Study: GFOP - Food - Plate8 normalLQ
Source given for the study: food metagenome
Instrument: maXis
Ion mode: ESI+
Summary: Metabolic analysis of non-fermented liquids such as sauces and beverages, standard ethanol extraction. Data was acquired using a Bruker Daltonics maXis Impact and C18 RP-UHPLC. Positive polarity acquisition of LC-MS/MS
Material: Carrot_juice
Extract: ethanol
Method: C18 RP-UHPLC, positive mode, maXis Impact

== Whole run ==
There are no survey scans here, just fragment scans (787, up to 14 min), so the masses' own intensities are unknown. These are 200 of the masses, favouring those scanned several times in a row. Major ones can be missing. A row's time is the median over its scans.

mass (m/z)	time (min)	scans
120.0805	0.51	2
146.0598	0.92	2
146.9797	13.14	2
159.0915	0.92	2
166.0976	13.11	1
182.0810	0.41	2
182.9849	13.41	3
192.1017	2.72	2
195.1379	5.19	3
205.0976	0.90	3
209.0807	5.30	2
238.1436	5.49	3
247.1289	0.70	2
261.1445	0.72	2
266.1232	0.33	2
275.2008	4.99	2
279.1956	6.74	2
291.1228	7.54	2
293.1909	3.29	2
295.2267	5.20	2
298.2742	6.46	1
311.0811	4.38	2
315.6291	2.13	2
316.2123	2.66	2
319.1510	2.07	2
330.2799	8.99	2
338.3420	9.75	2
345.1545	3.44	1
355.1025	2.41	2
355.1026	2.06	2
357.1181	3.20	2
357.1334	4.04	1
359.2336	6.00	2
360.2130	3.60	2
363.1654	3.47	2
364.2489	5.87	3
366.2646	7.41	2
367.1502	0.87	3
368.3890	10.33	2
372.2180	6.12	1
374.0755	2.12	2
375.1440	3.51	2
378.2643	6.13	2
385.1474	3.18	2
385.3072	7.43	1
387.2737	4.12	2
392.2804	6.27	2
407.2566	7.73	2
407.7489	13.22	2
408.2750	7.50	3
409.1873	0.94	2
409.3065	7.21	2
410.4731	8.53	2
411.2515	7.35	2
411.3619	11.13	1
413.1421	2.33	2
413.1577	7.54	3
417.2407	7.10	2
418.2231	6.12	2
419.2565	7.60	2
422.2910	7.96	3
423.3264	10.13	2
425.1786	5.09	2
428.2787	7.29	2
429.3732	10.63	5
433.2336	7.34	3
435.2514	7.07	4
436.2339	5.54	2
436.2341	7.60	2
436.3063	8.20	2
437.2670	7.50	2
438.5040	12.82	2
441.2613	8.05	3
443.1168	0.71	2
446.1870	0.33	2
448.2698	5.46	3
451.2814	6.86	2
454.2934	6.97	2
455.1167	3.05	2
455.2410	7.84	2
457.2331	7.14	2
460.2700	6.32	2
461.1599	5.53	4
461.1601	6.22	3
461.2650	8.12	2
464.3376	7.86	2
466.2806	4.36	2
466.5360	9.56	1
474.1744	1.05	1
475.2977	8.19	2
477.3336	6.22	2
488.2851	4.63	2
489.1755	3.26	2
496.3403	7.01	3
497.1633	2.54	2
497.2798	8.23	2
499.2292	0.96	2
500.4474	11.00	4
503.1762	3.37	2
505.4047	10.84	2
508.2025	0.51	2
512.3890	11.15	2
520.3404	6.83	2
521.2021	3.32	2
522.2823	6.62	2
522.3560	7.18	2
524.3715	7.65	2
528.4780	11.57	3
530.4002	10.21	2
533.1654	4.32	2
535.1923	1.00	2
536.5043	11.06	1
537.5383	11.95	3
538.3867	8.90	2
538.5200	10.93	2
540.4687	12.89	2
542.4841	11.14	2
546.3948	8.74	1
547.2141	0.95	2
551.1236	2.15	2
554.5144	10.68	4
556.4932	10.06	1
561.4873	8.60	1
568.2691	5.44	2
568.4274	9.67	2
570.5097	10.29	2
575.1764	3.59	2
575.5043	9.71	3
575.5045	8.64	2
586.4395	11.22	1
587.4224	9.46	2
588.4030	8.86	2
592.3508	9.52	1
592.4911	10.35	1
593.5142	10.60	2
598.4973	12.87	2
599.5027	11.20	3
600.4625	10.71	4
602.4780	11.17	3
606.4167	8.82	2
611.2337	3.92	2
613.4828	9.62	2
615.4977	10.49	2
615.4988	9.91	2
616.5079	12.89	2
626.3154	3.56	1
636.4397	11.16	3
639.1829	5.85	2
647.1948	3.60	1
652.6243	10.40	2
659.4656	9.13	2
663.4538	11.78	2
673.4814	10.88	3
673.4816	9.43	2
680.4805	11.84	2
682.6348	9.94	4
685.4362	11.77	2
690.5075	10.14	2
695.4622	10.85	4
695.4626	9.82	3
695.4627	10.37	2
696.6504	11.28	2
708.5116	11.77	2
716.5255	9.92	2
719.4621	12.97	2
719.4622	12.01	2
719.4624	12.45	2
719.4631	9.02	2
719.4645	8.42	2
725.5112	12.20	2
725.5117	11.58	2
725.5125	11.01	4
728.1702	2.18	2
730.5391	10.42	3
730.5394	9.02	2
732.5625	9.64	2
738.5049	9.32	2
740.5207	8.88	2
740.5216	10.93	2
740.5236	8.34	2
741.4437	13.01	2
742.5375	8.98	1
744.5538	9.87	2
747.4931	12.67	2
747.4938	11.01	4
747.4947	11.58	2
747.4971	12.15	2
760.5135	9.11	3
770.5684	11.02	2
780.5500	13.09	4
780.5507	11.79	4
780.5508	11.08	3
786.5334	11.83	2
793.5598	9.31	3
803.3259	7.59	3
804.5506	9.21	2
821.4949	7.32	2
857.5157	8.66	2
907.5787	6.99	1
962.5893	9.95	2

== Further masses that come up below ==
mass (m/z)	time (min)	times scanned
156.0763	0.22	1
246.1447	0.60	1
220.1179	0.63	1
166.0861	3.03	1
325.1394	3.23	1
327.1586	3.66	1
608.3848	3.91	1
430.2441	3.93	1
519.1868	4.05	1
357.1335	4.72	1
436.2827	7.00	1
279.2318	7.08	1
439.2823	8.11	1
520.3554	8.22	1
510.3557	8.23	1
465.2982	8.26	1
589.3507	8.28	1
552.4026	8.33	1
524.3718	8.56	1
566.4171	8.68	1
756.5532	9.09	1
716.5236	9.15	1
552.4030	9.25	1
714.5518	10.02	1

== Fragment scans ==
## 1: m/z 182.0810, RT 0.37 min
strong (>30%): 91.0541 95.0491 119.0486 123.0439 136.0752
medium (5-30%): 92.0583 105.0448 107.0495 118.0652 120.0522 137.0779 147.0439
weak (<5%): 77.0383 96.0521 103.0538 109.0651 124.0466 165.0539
[M+H]+, C9H11NO3, NC(Cc1ccc(O)cc1)C(=O)O, Tyrosine [level 2].
Peak assignments:
- m/z 77.0383 C6H5+ phenyl
- m/z 91.0541 C7H7+ benzyl/tropylium
- m/z 95.0491 C6H7O+ (C3H5NO2 lost)
- m/z 103.0538 C8H7+ (CH5NO3 lost)
- m/z 107.0495 C7H7O+ hydroxybenzyl
- m/z 109.0651 C7H9O+ (C2H3NO2 lost)
- m/z 118.0652 C8H8N+ (CH2O2 + H2O lost)
- m/z 119.0486 C8H7O+ (CH5NO2 lost)
- m/z 123.0439 C7H7O2+ (C2H5NO lost)
- m/z 136.0752 C8H10NO+ tyrosine immonium
- m/z 147.0439 C9H7O2+ (H2O + NH3 lost)
- m/z 165.0539 C9H9O3+ (NH3 lost)

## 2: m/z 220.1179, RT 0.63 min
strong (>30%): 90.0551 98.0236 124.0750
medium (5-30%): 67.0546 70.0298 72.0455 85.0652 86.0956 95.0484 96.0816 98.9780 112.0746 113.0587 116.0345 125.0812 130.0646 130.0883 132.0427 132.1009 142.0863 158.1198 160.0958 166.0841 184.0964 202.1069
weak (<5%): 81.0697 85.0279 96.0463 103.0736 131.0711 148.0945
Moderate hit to pantothenic acid, CC(C)(CO)C(O)C(=O)NCCC(=O)O; C9H17NO5 as [M+H]+. The formula is firmer than the structure. Compound class: Organic oxygen compounds / Organooxygen compounds.
Peak assignments:
- m/z 67.0546 C5H7+ (C4H11NO5 lost)
- m/z 81.0697 C6H9+ (C3H9NO5 lost)
- m/z 85.0652 C5H9O+ (C4H9NO4 lost)
- m/z 86.0956 C5H12N+ (C4H6O5 lost)
- m/z 90.0551 C3H8NO2+ (C6H10O3 lost)
- m/z 95.0484 C6H7O+
- m/z 96.0816 C6H10N+ (C3H8O5 lost)
- m/z 98.0236 C4H4NO2+
- m/z 112.0746 C6H10NO+ (C3H8O4 lost)
- m/z 113.0587 C6H9O2+ (C3H9NO3 lost)
- m/z 116.0345 C4H6NO3+ (C5H12O2 lost)
- m/z 124.0750 C7H10NO+
- m/z 142.0863 C7H12NO2+ (C2H6O3 lost)
- m/z 160.0958 C7H14NO3+ (C2H4O2 lost)
- m/z 184.0964 C9H14NO3+ (2 H2O lost)
- m/z 202.1069 C9H16NO4+ (H2O lost)

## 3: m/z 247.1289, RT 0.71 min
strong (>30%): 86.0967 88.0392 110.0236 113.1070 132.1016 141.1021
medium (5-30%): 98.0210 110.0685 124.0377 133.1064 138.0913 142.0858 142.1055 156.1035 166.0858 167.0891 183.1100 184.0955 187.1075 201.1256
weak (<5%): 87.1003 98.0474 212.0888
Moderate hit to aspartylleucine, NC(CC(=O)O)C(=O)NC(CC(C)C)C(=O)O; C10H18N2O5 as [M+H]+. The formula is firmer than the structure. Belongs to Organic acids and derivatives / Carboxylic acids and derivatives.
Peak assignments:
- m/z 86.0967 C5H12N+ (C5H7NO5 lost)
- m/z 88.0392 C3H6NO2+ (C7H13NO3 lost)
- m/z 110.0236 C5H4NO2+
- m/z 113.1070 C6H13N2+ (C4H6O5 lost)
- m/z 132.1016 C6H14NO2+ (C4H5NO3 lost)
- m/z 141.1021 C7H13N2O+ (C3H6O4 lost)
- m/z 166.0858 C9H12NO2+
- m/z 187.1075 C8H15N2O3+ (C2H4O2 lost)

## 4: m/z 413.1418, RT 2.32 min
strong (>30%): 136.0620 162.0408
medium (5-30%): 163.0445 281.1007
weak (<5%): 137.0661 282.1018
[M+H]+ of N6-Threonylcarbamoyladenosine (C15H20N6O8); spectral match. CC(O)C(NC(=O)Nc1ncnc2c1ncn2C1OC(CO)C(O)C1O)C(=O)O.
Peak assignments:
- m/z 136.0620 C5H6N5+ protonated adenine
- m/z 162.0408 C6H4N5O+

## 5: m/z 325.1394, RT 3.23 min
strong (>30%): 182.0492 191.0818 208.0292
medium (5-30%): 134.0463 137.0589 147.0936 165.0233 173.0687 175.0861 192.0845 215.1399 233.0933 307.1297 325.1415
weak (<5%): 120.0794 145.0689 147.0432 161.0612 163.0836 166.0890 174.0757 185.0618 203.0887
Tentatively Quinoxalinedione + 2Methyl +, Cc1cc2[nH]c(=O)c(=O)n(CC(O)C(O)C(O)CO)c2cc1C (C15H20N2O6, [M+H]+). Estimated probability 0.64.
Peak assignments:
- m/z 137.0589 C8H9O2+ (C7H12N2O4 lost)
- m/z 175.0861 C10H11N2O+ (C5H10O5 lost)
- m/z 191.0818 C10H11N2O2+ (C5H10O4 lost)
- m/z 307.1297 C15H19N2O5+ (H2O lost)
- m/z 325.1415 C15H21N2O6+ precursor
Ranked candidates for C15H20N2O6 [M+H]+:
- Quinoxalinedione + 2Methyl +, Cc1cc2[nH]c(=O)c(=O)n(CC(O)C(O)C(O)CO)c2cc1C, p=64%
- other, p=36%

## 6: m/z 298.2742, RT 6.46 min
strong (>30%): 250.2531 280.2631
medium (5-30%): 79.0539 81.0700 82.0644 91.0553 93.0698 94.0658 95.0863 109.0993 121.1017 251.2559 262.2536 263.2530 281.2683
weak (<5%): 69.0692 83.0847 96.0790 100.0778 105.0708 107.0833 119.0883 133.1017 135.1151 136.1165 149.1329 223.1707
Tentatively the lipid SPB 18:2;O2 (C18H35NO2, [M+H]+). Estimated probability 0.59.
Peak assignments:
- m/z 69.0692 C5H9+
- m/z 79.0539 C6H7+
- m/z 81.0700 C6H9+
- m/z 82.0644 C5H8N+
- m/z 93.0698 C7H9+
- m/z 94.0658 C6H8N+
- m/z 95.0863 C7H11+
- m/z 121.1017 C9H13+
- m/z 250.2531 C17H32N+ (CH4O2 lost)
- m/z 262.2536 C18H32N+ (2 H2O lost)
- m/z 280.2631 C18H34NO+ (H2O lost)

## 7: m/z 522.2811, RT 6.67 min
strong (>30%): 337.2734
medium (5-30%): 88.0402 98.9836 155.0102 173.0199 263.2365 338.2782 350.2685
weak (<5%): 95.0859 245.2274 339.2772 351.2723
Probably LPS 18:2, C24H44NO9P, as [M+H]+. Estimated probability 0.72.
Peak assignments:
- m/z 95.0859 C7H11+
- m/z 98.9836 H4O4P+
- m/z 155.0102 C3H8O5P+
- m/z 173.0199 C3H10O6P+
- m/z 263.2365 C18H31O+
- m/z 337.2734 C21H37O3+ (C3H8NO6P lost)
- m/z 350.2685 C21H36NO3+ (C3H9O6P lost)

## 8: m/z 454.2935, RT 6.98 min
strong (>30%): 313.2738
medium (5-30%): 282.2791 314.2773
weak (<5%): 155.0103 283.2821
lysophosphatidylethanolamine; LPE 16:0; C21H44NO7P; [M+H]+.
Peak assignments:
- m/z 282.2791 C18H36NO+ (C3H9O6P lost)
- m/z 313.2738 C19H37O3+ (C2H8NO4P lost)

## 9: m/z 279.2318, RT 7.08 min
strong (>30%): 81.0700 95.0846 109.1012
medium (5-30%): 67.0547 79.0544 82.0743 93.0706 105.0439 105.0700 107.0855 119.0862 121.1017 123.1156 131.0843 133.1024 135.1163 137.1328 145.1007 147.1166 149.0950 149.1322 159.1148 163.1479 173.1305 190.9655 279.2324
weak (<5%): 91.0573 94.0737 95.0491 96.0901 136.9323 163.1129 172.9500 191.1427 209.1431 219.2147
Probably FA 18:3, C18H30O2, as [M+H]+. Estimated probability 0.81.
Peak assignments:
- m/z 67.0547 C5H7+
- m/z 79.0544 C6H7+
- m/z 81.0700 C6H9+ (C12H22O2 lost)
- m/z 93.0706 C7H9+ (C11H22O2 lost)
- m/z 95.0491 C6H7O+ (C12H24O lost)
- m/z 95.0846 C7H11+ (C11H20O2 lost)
- m/z 105.0700 C8H9+ (C10H22O2 lost)
- m/z 107.0855 C8H11+ (C10H20O2 lost)
- m/z 109.1012 C8H13+ (C10H18O2 lost)
- m/z 119.0862 C9H11+ (C9H20O2 lost)
- m/z 121.1017 C9H13+ (C9H18O2 lost)
- m/z 135.1163 C10H15+ (C8H16O2 lost)
- m/z 137.1328 C10H17+ (C8H14O2 lost)
- m/z 145.1007 C11H13+
- m/z 147.1166 C11H15+ (C7H16O2 lost)
- m/z 149.0950 C10H13O+ (C8H18O lost)
- m/z 149.1322 C11H17+ (C7H14O2 lost)
- m/z 163.1479 C12H19+ (C6H12O2 lost)
- m/z 191.1427 C13H19O+ (C5H12O lost)
- m/z 279.2324 C18H31O2+ precursor

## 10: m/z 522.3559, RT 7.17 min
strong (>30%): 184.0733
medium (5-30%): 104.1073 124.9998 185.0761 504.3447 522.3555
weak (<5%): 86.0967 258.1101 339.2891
Lipid: LPC 18:1 (C26H52NO7P, [M+H]+).
Peak assignments:
- m/z 86.0967 C5H12N+
- m/z 104.1073 C5H14NO+
- m/z 124.9998 C2H6O4P+
- m/z 184.0733 C5H15NO4P+
- m/z 339.2891 C21H39O3+ (C5H14NO4P lost)
- m/z 504.3447 C26H51NO6P+ (H2O lost)
- m/z 522.3555 C26H53NO7P+ precursor

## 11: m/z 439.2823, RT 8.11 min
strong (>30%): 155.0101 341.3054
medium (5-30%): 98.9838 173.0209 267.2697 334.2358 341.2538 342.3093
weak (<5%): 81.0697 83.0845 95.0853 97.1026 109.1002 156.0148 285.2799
Tentatively the lipid LPA 18:0 (C21H43O7P, [M+H]+). Estimated probability 0.54.
Peak assignments:
- m/z 95.0853 C7H11+
- m/z 98.9838 H4O4P+
- m/z 155.0101 C3H8O5P+
- m/z 173.0209 C3H10O6P+
- m/z 341.3054 C21H41O3+ (H3PO4 lost)

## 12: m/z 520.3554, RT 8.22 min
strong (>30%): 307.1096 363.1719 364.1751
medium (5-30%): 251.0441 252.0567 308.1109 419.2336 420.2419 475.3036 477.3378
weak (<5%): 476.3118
Tentatively bis(2,4-ditert-butylphenyl) ethyl phosphate, CCOP(=O)(Oc1ccc(C(C)(C)C)cc1C(C)(C)C)Oc1ccc(C(C)(C)C)cc1C(C)(C)C (C30H47O4P, [M+NH4]+). Estimated probability 0.66.
Peak assignments:
- m/z 307.1096 C16H20O4P+
- m/z 363.1719 C20H28O4P+ (C10H23N lost)
- m/z 419.2336 C24H36O4P+ (C6H15N lost)
Ranked candidates for C30H47O4P [M+NH4]+:
- bis(2,4-ditert-butylphenyl) ethyl phosphate, CCOP(=O)(Oc1ccc(C(C)(C)C)cc1C(C)(C)C)Oc1ccc(C(C)(C)C)cc1C(C)(C)C, p=66%
- other, p=34%

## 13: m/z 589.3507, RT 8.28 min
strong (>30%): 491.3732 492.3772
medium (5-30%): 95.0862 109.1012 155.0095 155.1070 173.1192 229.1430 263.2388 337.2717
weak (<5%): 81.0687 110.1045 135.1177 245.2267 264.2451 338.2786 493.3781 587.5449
Tentatively the lipid PA 27:3;O (C30H53O9P, [M+H]+). Estimated probability 0.65.
Peak assignments:
- m/z 95.0862 C7H11+
- m/z 109.1012 C8H13+
- m/z 155.0095 C3H8O5P+
- m/z 155.1070 C9H15O2+
- m/z 229.1430 C12H21O4+
- m/z 245.2267 C18H29+
- m/z 491.3732 C30H51O5+ (H3PO4 lost)

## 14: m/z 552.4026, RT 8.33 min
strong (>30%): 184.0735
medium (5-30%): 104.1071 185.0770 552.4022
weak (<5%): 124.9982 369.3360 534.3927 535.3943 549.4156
Fragments are those of a lysophosphatidylcholine. Mass fits LPC 20:0, C28H58NO7P, as [M+H]+.
Peak assignments:
- m/z 104.1071 C5H14NO+
- m/z 184.0735 C5H15NO4P+
- m/z 369.3360 C23H45O3+ (C5H14NO4P lost)
- m/z 534.3927 C28H57NO6P+ (H2O lost)
- m/z 552.4022 C28H59NO7P+ precursor

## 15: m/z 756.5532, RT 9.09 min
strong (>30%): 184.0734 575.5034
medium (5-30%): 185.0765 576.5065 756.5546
phosphatidylcholine; PC 34:3; C42H78NO8P; [M+H]+.
Peak assignments:
- m/z 184.0734 C5H15NO4P+
- m/z 575.5034 C37H67O4+ (C5H12NO4P lost)
- m/z 756.5546 C42H79NO8P+ precursor

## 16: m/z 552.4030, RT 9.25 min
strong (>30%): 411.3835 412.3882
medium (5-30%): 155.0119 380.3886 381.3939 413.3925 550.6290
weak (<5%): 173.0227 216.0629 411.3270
LPE 23:0, C28H58NO7P, [M+H]+; lysophosphatidylethanolamine by its class-specific fragments.
Peak assignments:
- m/z 380.3886 C25H50NO+ (C3H9O6P lost)
- m/z 411.3835 C26H51O3+ (C2H8NO4P lost)

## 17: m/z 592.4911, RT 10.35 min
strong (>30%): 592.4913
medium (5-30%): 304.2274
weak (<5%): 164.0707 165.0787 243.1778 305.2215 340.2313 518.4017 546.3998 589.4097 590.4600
Probably Cer 34:1;O4, C34H67NO5, as [M+Na]+. This ion alone may not settle the call. Estimated probability 0.82.
Peak assignments:
- m/z 164.0707 C9H10NO2+
- m/z 304.2274 C19H30NO2+
- m/z 592.4913 C34H67NNaO5+ precursor

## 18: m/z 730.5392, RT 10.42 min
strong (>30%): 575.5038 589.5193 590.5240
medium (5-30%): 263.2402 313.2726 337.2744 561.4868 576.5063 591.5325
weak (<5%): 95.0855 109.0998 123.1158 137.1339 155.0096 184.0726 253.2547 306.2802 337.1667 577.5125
phosphatidylethanolamine; PE 35:2; C40H76NO8P; [M+H]+.
Peak assignments:
- m/z 155.0096 C3H8O5P+
- m/z 313.2726 C19H37O3+
- m/z 337.2744 C21H37O3+
- m/z 561.4868 C36H65O4+ (C4H12NO4P lost)
- m/z 575.5038 C37H67O4+ (C3H10NO4P lost)
- m/z 589.5193 C38H69O4+ (C2H8NO4P lost)
- m/z 591.5325 C38H71O4+ (C2H6NO4P lost)

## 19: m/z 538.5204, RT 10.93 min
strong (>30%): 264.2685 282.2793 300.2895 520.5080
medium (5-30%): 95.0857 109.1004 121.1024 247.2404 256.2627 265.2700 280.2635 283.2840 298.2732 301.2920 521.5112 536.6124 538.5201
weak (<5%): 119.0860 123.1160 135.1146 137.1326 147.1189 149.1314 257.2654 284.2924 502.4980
Lipid: Cer 18:1;O2/16:0 (C34H67NO3, [M+H]+).
Peak assignments:
- m/z 95.0857 C7H11+
- m/z 109.1004 C8H13+
- m/z 119.0860 C9H11+
- m/z 149.1314 C11H17+
- m/z 256.2627 C16H34NO+
- m/z 264.2685 C18H34N+
- m/z 280.2635 C18H34NO+
- m/z 282.2793 C18H36NO+
- m/z 298.2732 C18H36NO2+
- m/z 300.2895 C18H38NO2+
- m/z 502.4980 C34H64NO+ (2 H2O lost)
- m/z 520.5080 C34H66NO2+ (H2O lost)
- m/z 538.5201 C34H68NO3+ precursor

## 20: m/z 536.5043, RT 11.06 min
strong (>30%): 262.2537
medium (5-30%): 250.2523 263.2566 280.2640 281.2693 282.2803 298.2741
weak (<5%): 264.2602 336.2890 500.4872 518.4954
Tentatively the lipid Cer 34:2;O2 (C34H65NO3, [M+H]+). Estimated probability 0.53.
Peak assignments:
- m/z 250.2523 C17H32N+
- m/z 262.2537 C18H32N+
- m/z 280.2640 C18H34NO+
- m/z 298.2741 C18H36NO2+
- m/z 336.2890 C21H38NO2+

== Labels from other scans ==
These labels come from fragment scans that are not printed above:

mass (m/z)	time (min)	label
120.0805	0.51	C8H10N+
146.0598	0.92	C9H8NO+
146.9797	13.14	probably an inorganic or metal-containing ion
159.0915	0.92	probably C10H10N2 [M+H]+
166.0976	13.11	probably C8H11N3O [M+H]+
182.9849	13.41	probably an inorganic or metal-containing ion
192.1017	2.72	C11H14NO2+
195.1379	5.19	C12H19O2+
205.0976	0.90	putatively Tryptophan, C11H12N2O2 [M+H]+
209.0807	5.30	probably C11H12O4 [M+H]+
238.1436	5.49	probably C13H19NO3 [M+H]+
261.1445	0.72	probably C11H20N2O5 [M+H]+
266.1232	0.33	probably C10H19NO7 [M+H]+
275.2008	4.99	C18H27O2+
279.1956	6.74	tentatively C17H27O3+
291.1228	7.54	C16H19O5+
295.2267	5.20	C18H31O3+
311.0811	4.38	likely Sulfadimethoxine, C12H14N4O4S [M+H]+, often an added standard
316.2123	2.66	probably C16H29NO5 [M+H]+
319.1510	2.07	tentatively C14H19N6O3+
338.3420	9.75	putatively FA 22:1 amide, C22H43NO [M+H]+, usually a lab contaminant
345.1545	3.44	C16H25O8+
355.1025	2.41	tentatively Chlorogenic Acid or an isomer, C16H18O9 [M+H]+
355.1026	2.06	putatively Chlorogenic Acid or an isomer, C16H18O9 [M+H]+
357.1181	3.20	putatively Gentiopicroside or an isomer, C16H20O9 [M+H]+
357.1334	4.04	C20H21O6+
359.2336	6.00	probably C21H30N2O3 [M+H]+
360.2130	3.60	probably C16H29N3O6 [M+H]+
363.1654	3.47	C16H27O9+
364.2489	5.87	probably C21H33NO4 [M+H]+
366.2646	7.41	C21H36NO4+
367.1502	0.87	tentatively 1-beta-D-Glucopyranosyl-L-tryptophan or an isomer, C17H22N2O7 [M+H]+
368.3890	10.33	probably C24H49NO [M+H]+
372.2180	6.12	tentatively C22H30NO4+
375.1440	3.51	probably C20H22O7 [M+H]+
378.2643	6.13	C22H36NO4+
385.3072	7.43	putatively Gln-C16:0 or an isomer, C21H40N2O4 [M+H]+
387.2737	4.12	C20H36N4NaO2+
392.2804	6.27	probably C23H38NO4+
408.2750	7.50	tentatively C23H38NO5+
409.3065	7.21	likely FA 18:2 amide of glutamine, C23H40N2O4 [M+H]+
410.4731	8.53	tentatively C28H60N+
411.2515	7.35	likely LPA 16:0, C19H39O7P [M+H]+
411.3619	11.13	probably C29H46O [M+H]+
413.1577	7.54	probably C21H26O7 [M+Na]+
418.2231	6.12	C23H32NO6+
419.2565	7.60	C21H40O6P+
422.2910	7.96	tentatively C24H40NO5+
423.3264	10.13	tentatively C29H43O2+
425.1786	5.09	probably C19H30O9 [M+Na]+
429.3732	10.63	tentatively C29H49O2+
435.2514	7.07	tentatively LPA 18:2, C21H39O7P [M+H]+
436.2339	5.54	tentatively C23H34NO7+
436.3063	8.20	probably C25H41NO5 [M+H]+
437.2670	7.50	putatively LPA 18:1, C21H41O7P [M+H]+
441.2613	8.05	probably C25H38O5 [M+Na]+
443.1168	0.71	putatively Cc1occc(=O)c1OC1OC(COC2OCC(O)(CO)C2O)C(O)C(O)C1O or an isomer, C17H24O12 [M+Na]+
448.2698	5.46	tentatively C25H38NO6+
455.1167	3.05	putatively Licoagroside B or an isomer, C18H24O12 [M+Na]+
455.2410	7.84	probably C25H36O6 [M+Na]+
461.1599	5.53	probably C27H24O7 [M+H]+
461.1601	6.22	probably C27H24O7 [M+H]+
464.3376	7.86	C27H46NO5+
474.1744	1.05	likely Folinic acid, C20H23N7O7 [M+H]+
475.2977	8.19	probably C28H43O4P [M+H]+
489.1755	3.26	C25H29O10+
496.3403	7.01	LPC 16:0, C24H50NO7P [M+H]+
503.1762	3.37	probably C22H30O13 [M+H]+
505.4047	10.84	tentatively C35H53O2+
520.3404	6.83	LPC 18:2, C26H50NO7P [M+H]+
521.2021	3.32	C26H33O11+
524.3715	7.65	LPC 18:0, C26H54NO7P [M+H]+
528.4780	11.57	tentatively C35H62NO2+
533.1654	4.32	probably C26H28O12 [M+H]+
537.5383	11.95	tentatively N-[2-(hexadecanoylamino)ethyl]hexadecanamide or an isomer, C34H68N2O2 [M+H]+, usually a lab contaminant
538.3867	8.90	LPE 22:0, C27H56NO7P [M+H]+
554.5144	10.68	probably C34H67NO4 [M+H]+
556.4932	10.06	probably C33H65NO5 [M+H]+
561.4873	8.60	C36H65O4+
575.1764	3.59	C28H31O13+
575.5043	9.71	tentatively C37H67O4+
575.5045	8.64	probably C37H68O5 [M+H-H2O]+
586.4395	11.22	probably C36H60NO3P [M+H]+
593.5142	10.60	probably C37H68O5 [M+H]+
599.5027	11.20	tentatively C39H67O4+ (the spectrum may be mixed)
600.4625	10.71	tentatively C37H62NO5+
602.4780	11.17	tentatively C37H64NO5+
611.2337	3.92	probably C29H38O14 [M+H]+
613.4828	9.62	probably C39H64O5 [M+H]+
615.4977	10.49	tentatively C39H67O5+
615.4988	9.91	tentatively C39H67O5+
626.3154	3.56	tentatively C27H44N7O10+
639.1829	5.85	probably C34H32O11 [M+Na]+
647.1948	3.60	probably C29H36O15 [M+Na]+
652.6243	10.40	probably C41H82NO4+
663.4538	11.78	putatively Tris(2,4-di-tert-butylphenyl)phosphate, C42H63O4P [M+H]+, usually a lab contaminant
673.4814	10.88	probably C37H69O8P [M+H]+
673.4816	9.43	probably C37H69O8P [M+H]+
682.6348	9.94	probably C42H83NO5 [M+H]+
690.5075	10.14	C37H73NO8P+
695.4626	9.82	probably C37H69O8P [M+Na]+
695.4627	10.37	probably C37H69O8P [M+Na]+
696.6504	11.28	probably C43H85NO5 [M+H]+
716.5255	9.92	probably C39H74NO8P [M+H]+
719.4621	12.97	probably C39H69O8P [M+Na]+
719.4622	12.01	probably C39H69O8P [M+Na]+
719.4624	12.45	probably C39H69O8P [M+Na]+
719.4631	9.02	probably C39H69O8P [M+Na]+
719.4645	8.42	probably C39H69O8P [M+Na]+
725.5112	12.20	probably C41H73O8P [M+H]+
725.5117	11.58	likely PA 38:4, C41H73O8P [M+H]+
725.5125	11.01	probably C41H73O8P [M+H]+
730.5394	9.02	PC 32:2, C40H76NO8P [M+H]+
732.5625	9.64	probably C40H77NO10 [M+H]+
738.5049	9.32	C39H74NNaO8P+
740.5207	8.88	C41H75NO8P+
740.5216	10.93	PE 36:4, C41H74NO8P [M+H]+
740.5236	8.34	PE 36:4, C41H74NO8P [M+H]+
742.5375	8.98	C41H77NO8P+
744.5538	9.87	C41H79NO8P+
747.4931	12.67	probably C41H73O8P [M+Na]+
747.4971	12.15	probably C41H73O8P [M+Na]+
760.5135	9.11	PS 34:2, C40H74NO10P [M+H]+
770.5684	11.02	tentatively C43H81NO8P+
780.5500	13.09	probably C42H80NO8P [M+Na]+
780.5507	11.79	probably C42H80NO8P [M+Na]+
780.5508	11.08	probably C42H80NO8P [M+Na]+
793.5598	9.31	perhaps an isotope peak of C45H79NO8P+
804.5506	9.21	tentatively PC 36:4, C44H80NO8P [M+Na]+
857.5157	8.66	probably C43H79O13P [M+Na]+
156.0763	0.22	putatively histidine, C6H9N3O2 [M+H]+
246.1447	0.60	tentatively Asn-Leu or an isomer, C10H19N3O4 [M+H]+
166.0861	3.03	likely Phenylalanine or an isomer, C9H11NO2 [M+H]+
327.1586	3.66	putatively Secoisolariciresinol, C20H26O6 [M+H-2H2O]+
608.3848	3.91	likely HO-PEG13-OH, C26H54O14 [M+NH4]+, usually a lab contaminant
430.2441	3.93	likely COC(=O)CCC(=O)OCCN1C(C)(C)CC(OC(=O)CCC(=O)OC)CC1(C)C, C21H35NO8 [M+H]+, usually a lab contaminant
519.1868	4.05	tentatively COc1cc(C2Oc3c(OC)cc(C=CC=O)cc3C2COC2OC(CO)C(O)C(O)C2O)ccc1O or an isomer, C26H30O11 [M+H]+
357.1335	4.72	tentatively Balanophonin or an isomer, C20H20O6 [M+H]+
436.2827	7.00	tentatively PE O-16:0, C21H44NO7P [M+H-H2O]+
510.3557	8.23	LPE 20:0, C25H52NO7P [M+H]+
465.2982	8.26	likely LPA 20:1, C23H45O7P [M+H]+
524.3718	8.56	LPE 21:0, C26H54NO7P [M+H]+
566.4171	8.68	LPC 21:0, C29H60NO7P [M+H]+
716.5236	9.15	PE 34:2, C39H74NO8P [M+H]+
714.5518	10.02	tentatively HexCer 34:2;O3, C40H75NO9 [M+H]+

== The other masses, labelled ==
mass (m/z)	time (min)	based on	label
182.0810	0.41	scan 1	putatively Tyrosine, C9H11NO3 [M+H]+
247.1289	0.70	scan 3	tentatively aspartylleucine or an isomer, C10H18N2O5 [M+H]+
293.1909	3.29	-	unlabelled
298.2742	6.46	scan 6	tentatively SPB 18:2;O2, C18H35NO2 [M+H]+
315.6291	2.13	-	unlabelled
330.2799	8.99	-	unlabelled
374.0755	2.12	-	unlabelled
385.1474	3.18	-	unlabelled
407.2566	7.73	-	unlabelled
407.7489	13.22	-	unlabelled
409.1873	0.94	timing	probably [2M+H]+ of the molecule that gives 205.0976 (putatively Tryptophan)
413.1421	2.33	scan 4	putatively N6-Threonylcarbamoyladenosine, C15H20N6O8 [M+H]+
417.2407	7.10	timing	probably [M+H-H2O]+ of the molecule that gives 435.2514 (tentatively LPA 18:2)
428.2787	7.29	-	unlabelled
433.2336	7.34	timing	probably [M+Na]+ of the molecule that gives 411.2515 (likely LPA 16:0)
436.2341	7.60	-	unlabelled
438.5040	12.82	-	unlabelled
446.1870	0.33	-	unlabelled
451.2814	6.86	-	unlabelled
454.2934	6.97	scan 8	LPE 16:0, C21H44NO7P [M+H]+
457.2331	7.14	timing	probably [M+Na]+ of the molecule that gives 435.2514 (tentatively LPA 18:2)
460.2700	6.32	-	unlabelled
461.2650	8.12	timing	probably [M+Na]+ of the molecule that gives 439.2823 (tentatively LPA 18:0)
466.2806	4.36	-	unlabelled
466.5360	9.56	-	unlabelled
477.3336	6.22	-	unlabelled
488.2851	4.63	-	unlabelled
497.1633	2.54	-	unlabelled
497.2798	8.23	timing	probably [M+Na]+ of the molecule that gives 475.2977 (C28H43O4P)
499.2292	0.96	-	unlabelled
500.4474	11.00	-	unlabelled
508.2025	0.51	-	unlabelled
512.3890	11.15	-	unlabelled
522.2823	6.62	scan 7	likely LPS 18:2, C24H44NO9P [M+H]+
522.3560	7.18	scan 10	LPC 18:1, C26H52NO7P [M+H]+
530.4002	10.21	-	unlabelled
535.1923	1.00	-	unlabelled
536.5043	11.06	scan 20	tentatively Cer 34:2;O2, C34H65NO3 [M+H]+
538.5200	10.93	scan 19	Cer 18:1;O2/16:0, C34H67NO3 [M+H]+
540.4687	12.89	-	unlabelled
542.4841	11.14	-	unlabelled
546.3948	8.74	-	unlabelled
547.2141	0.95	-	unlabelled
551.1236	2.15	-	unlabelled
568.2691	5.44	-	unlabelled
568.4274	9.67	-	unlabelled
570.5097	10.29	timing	probably [M+H]+ of the molecule that gives 592.4911 (likely Cer 34:1;O4)
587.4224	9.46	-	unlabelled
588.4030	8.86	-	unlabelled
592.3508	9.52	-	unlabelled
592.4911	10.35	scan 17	likely Cer 34:1;O4, C34H67NO5 [M+Na]+
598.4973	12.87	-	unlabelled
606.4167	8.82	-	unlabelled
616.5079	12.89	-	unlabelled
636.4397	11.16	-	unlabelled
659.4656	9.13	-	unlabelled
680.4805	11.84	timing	probably [M+NH4]+ of the molecule that gives 663.4538 (putatively Tris(2,4-di-tert-butylphenyl)phosphate), usually a lab contaminant
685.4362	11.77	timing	probably [M+Na]+ of the molecule that gives 663.4538 (putatively Tris(2,4-di-tert-butylphenyl)phosphate), usually a lab contaminant
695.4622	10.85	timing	probably [M+Na]+ of the molecule that gives 673.4814 (C37H69O8P)
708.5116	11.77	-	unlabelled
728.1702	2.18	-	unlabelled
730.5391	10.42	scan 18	PE 35:2, C40H76NO8P [M+H]+
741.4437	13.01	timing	probably [M+2Na-H]+ of the molecule that gives 719.4621 (C39H69O8P)
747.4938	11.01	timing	probably [M+Na]+ of the molecule that gives 725.5125 (C41H73O8P)
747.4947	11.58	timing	probably [M+Na]+ of the molecule that gives 725.5117 (likely PA 38:4)
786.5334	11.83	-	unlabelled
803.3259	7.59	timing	probably [2M+Na]+ of the molecule that gives 413.1577 (C21H26O7)
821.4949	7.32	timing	probably [2M+H]+ of the molecule that gives 411.2515 (likely LPA 16:0)
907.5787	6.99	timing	probably [2M+H]+ of the molecule that gives 454.2934 (LPE 16:0)
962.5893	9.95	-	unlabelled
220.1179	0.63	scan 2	tentatively pantothenic acid or an isomer, C9H17NO5 [M+H]+
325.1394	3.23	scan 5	tentatively Quinoxalinedione + 2Methyl +, C15H20N2O6 [M+H]+
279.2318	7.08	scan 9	likely FA 18:3, C18H30O2 [M+H]+
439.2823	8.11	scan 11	tentatively LPA 18:0, C21H43O7P [M+H]+
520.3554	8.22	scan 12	tentatively bis(2,4-ditert-butylphenyl) ethyl phosphate, C30H47O4P [M+NH4]+, usually a lab contaminant
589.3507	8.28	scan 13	tentatively PA 27:3;O, C30H53O9P [M+H]+
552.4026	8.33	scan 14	LPC 20:0, C28H58NO7P [M+H]+
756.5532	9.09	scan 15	PC 34:3, C42H78NO8P [M+H]+
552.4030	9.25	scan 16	LPE 23:0, C28H58NO7P [M+H]+

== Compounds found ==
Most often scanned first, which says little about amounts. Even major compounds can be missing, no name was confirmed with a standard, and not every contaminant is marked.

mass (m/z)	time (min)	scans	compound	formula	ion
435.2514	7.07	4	tentatively LPA 18:2	C21H39O7P	[M+H]+
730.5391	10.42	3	PE 35:2	C40H76NO8P	[M+H]+
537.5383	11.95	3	tentatively N-[2-(hexadecanoylamino)ethyl]hexadecanamide or an isomer, usually a lab contaminant	C34H68N2O2	[M+H]+
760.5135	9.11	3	PS 34:2	C40H74NO10P	[M+H]+
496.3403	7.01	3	LPC 16:0	C24H50NO7P	[M+H]+
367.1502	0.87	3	tentatively 1-beta-D-Glucopyranosyl-L-tryptophan or an isomer	C17H22N2O7	[M+H]+
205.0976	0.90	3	putatively Tryptophan	C11H12N2O2	[M+H]+
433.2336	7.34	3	likely LPA 16:0	C19H39O7P	probably [M+Na]+
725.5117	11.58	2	likely PA 38:4	C41H73O8P	[M+H]+
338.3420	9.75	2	putatively FA 22:1 amide, usually a lab contaminant	C22H43NO	[M+H]+
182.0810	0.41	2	putatively Tyrosine	C9H11NO3	[M+H]+
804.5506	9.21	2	tentatively PC 36:4	C44H80NO8P	[M+Na]+
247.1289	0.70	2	tentatively aspartylleucine or an isomer	C10H18N2O5	[M+H]+
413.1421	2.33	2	putatively N6-Threonylcarbamoyladenosine	C15H20N6O8	[M+H]+
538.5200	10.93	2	Cer 18:1;O2/16:0	C34H67NO3	[M+H]+
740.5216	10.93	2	PE 36:4	C41H74NO8P	[M+H]+
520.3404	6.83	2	LPC 18:2	C26H50NO7P	[M+H]+
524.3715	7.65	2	LPC 18:0	C26H54NO7P	[M+H]+
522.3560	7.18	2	LPC 18:1	C26H52NO7P	[M+H]+
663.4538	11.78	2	putatively Tris(2,4-di-tert-butylphenyl)phosphate, usually a lab contaminant	C42H63O4P	[M+H]+
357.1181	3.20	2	putatively Gentiopicroside or an isomer	C16H20O9	[M+H]+
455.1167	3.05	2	putatively Licoagroside B or an isomer	C18H24O12	[M+Na]+
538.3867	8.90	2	LPE 22:0	C27H56NO7P	[M+H]+
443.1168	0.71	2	putatively Cc1occc(=O)c1OC1OC(COC2OCC(O)(CO)C2O)C(O)C(O)C1O or an isomer	C17H24O12	[M+Na]+
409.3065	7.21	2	likely FA 18:2 amide of glutamine	C23H40N2O4	[M+H]+
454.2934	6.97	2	LPE 16:0	C21H44NO7P	[M+H]+
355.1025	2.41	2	tentatively Chlorogenic Acid or an isomer	C16H18O9	[M+H]+
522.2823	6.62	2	likely LPS 18:2	C24H44NO9P	[M+H]+
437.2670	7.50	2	putatively LPA 18:1	C21H41O7P	[M+H]+
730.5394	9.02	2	PC 32:2	C40H76NO8P	[M+H]+
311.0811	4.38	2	likely Sulfadimethoxine, often an added standard	C12H14N4O4S	[M+H]+
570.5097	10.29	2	likely Cer 34:1;O4	C34H67NO5	probably [M+H]+
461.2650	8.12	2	tentatively LPA 18:0	C21H43O7P	probably [M+Na]+
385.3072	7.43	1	putatively Gln-C16:0 or an isomer	C21H40N2O4	[M+H]+
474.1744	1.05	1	likely Folinic acid	C20H23N7O7	[M+H]+
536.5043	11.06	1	tentatively Cer 34:2;O2	C34H65NO3	[M+H]+
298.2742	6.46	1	tentatively SPB 18:2;O2	C18H35NO2	[M+H]+
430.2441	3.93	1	likely COC(=O)CCC(=O)OCCN1C(C)(C)CC(OC(=O)CCC(=O)OC)CC1(C)C, usually a lab contaminant	C21H35NO8	[M+H]+
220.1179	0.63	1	tentatively pantothenic acid or an isomer	C9H17NO5	[M+H]+
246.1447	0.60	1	tentatively Asn-Leu or an isomer	C10H19N3O4	[M+H]+
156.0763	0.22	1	putatively histidine	C6H9N3O2	[M+H]+
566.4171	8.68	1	LPC 21:0	C29H60NO7P	[M+H]+
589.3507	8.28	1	tentatively PA 27:3;O	C30H53O9P	[M+H]+
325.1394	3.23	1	tentatively Quinoxalinedione + 2Methyl +	C15H20N2O6	[M+H]+
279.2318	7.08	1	likely FA 18:3	C18H30O2	[M+H]+
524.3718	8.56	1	LPE 21:0	C26H54NO7P	[M+H]+
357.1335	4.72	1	tentatively Balanophonin or an isomer	C20H20O6	[M+H]+
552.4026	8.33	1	LPC 20:0	C28H58NO7P	[M+H]+
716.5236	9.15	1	PE 34:2	C39H74NO8P	[M+H]+
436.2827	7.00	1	tentatively PE O-16:0	C21H44NO7P	[M+H-H2O]+
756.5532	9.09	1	PC 34:3	C42H78NO8P	[M+H]+
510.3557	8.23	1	LPE 20:0	C25H52NO7P	[M+H]+
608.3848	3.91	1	likely HO-PEG13-OH, usually a lab contaminant	C26H54O14	[M+NH4]+
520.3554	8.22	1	tentatively bis(2,4-ditert-butylphenyl) ethyl phosphate, usually a lab contaminant	C30H47O4P	[M+NH4]+
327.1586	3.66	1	putatively Secoisolariciresinol	C20H26O6	[M+H-2H2O]+
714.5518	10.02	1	tentatively HexCer 34:2;O3	C40H75NO9	[M+H]+
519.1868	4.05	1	tentatively COc1cc(C2Oc3c(OC)cc(C=CC=O)cc3C2COC2OC(CO)C(O)C(O)C2O)ccc1O or an isomer	C26H30O11	[M+H]+
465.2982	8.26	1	likely LPA 20:1	C23H45O7P	[M+H]+
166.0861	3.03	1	likely Phenylalanine or an isomer	C9H11NO2	[M+H]+
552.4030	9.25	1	LPE 23:0	C28H58NO7P	[M+H]+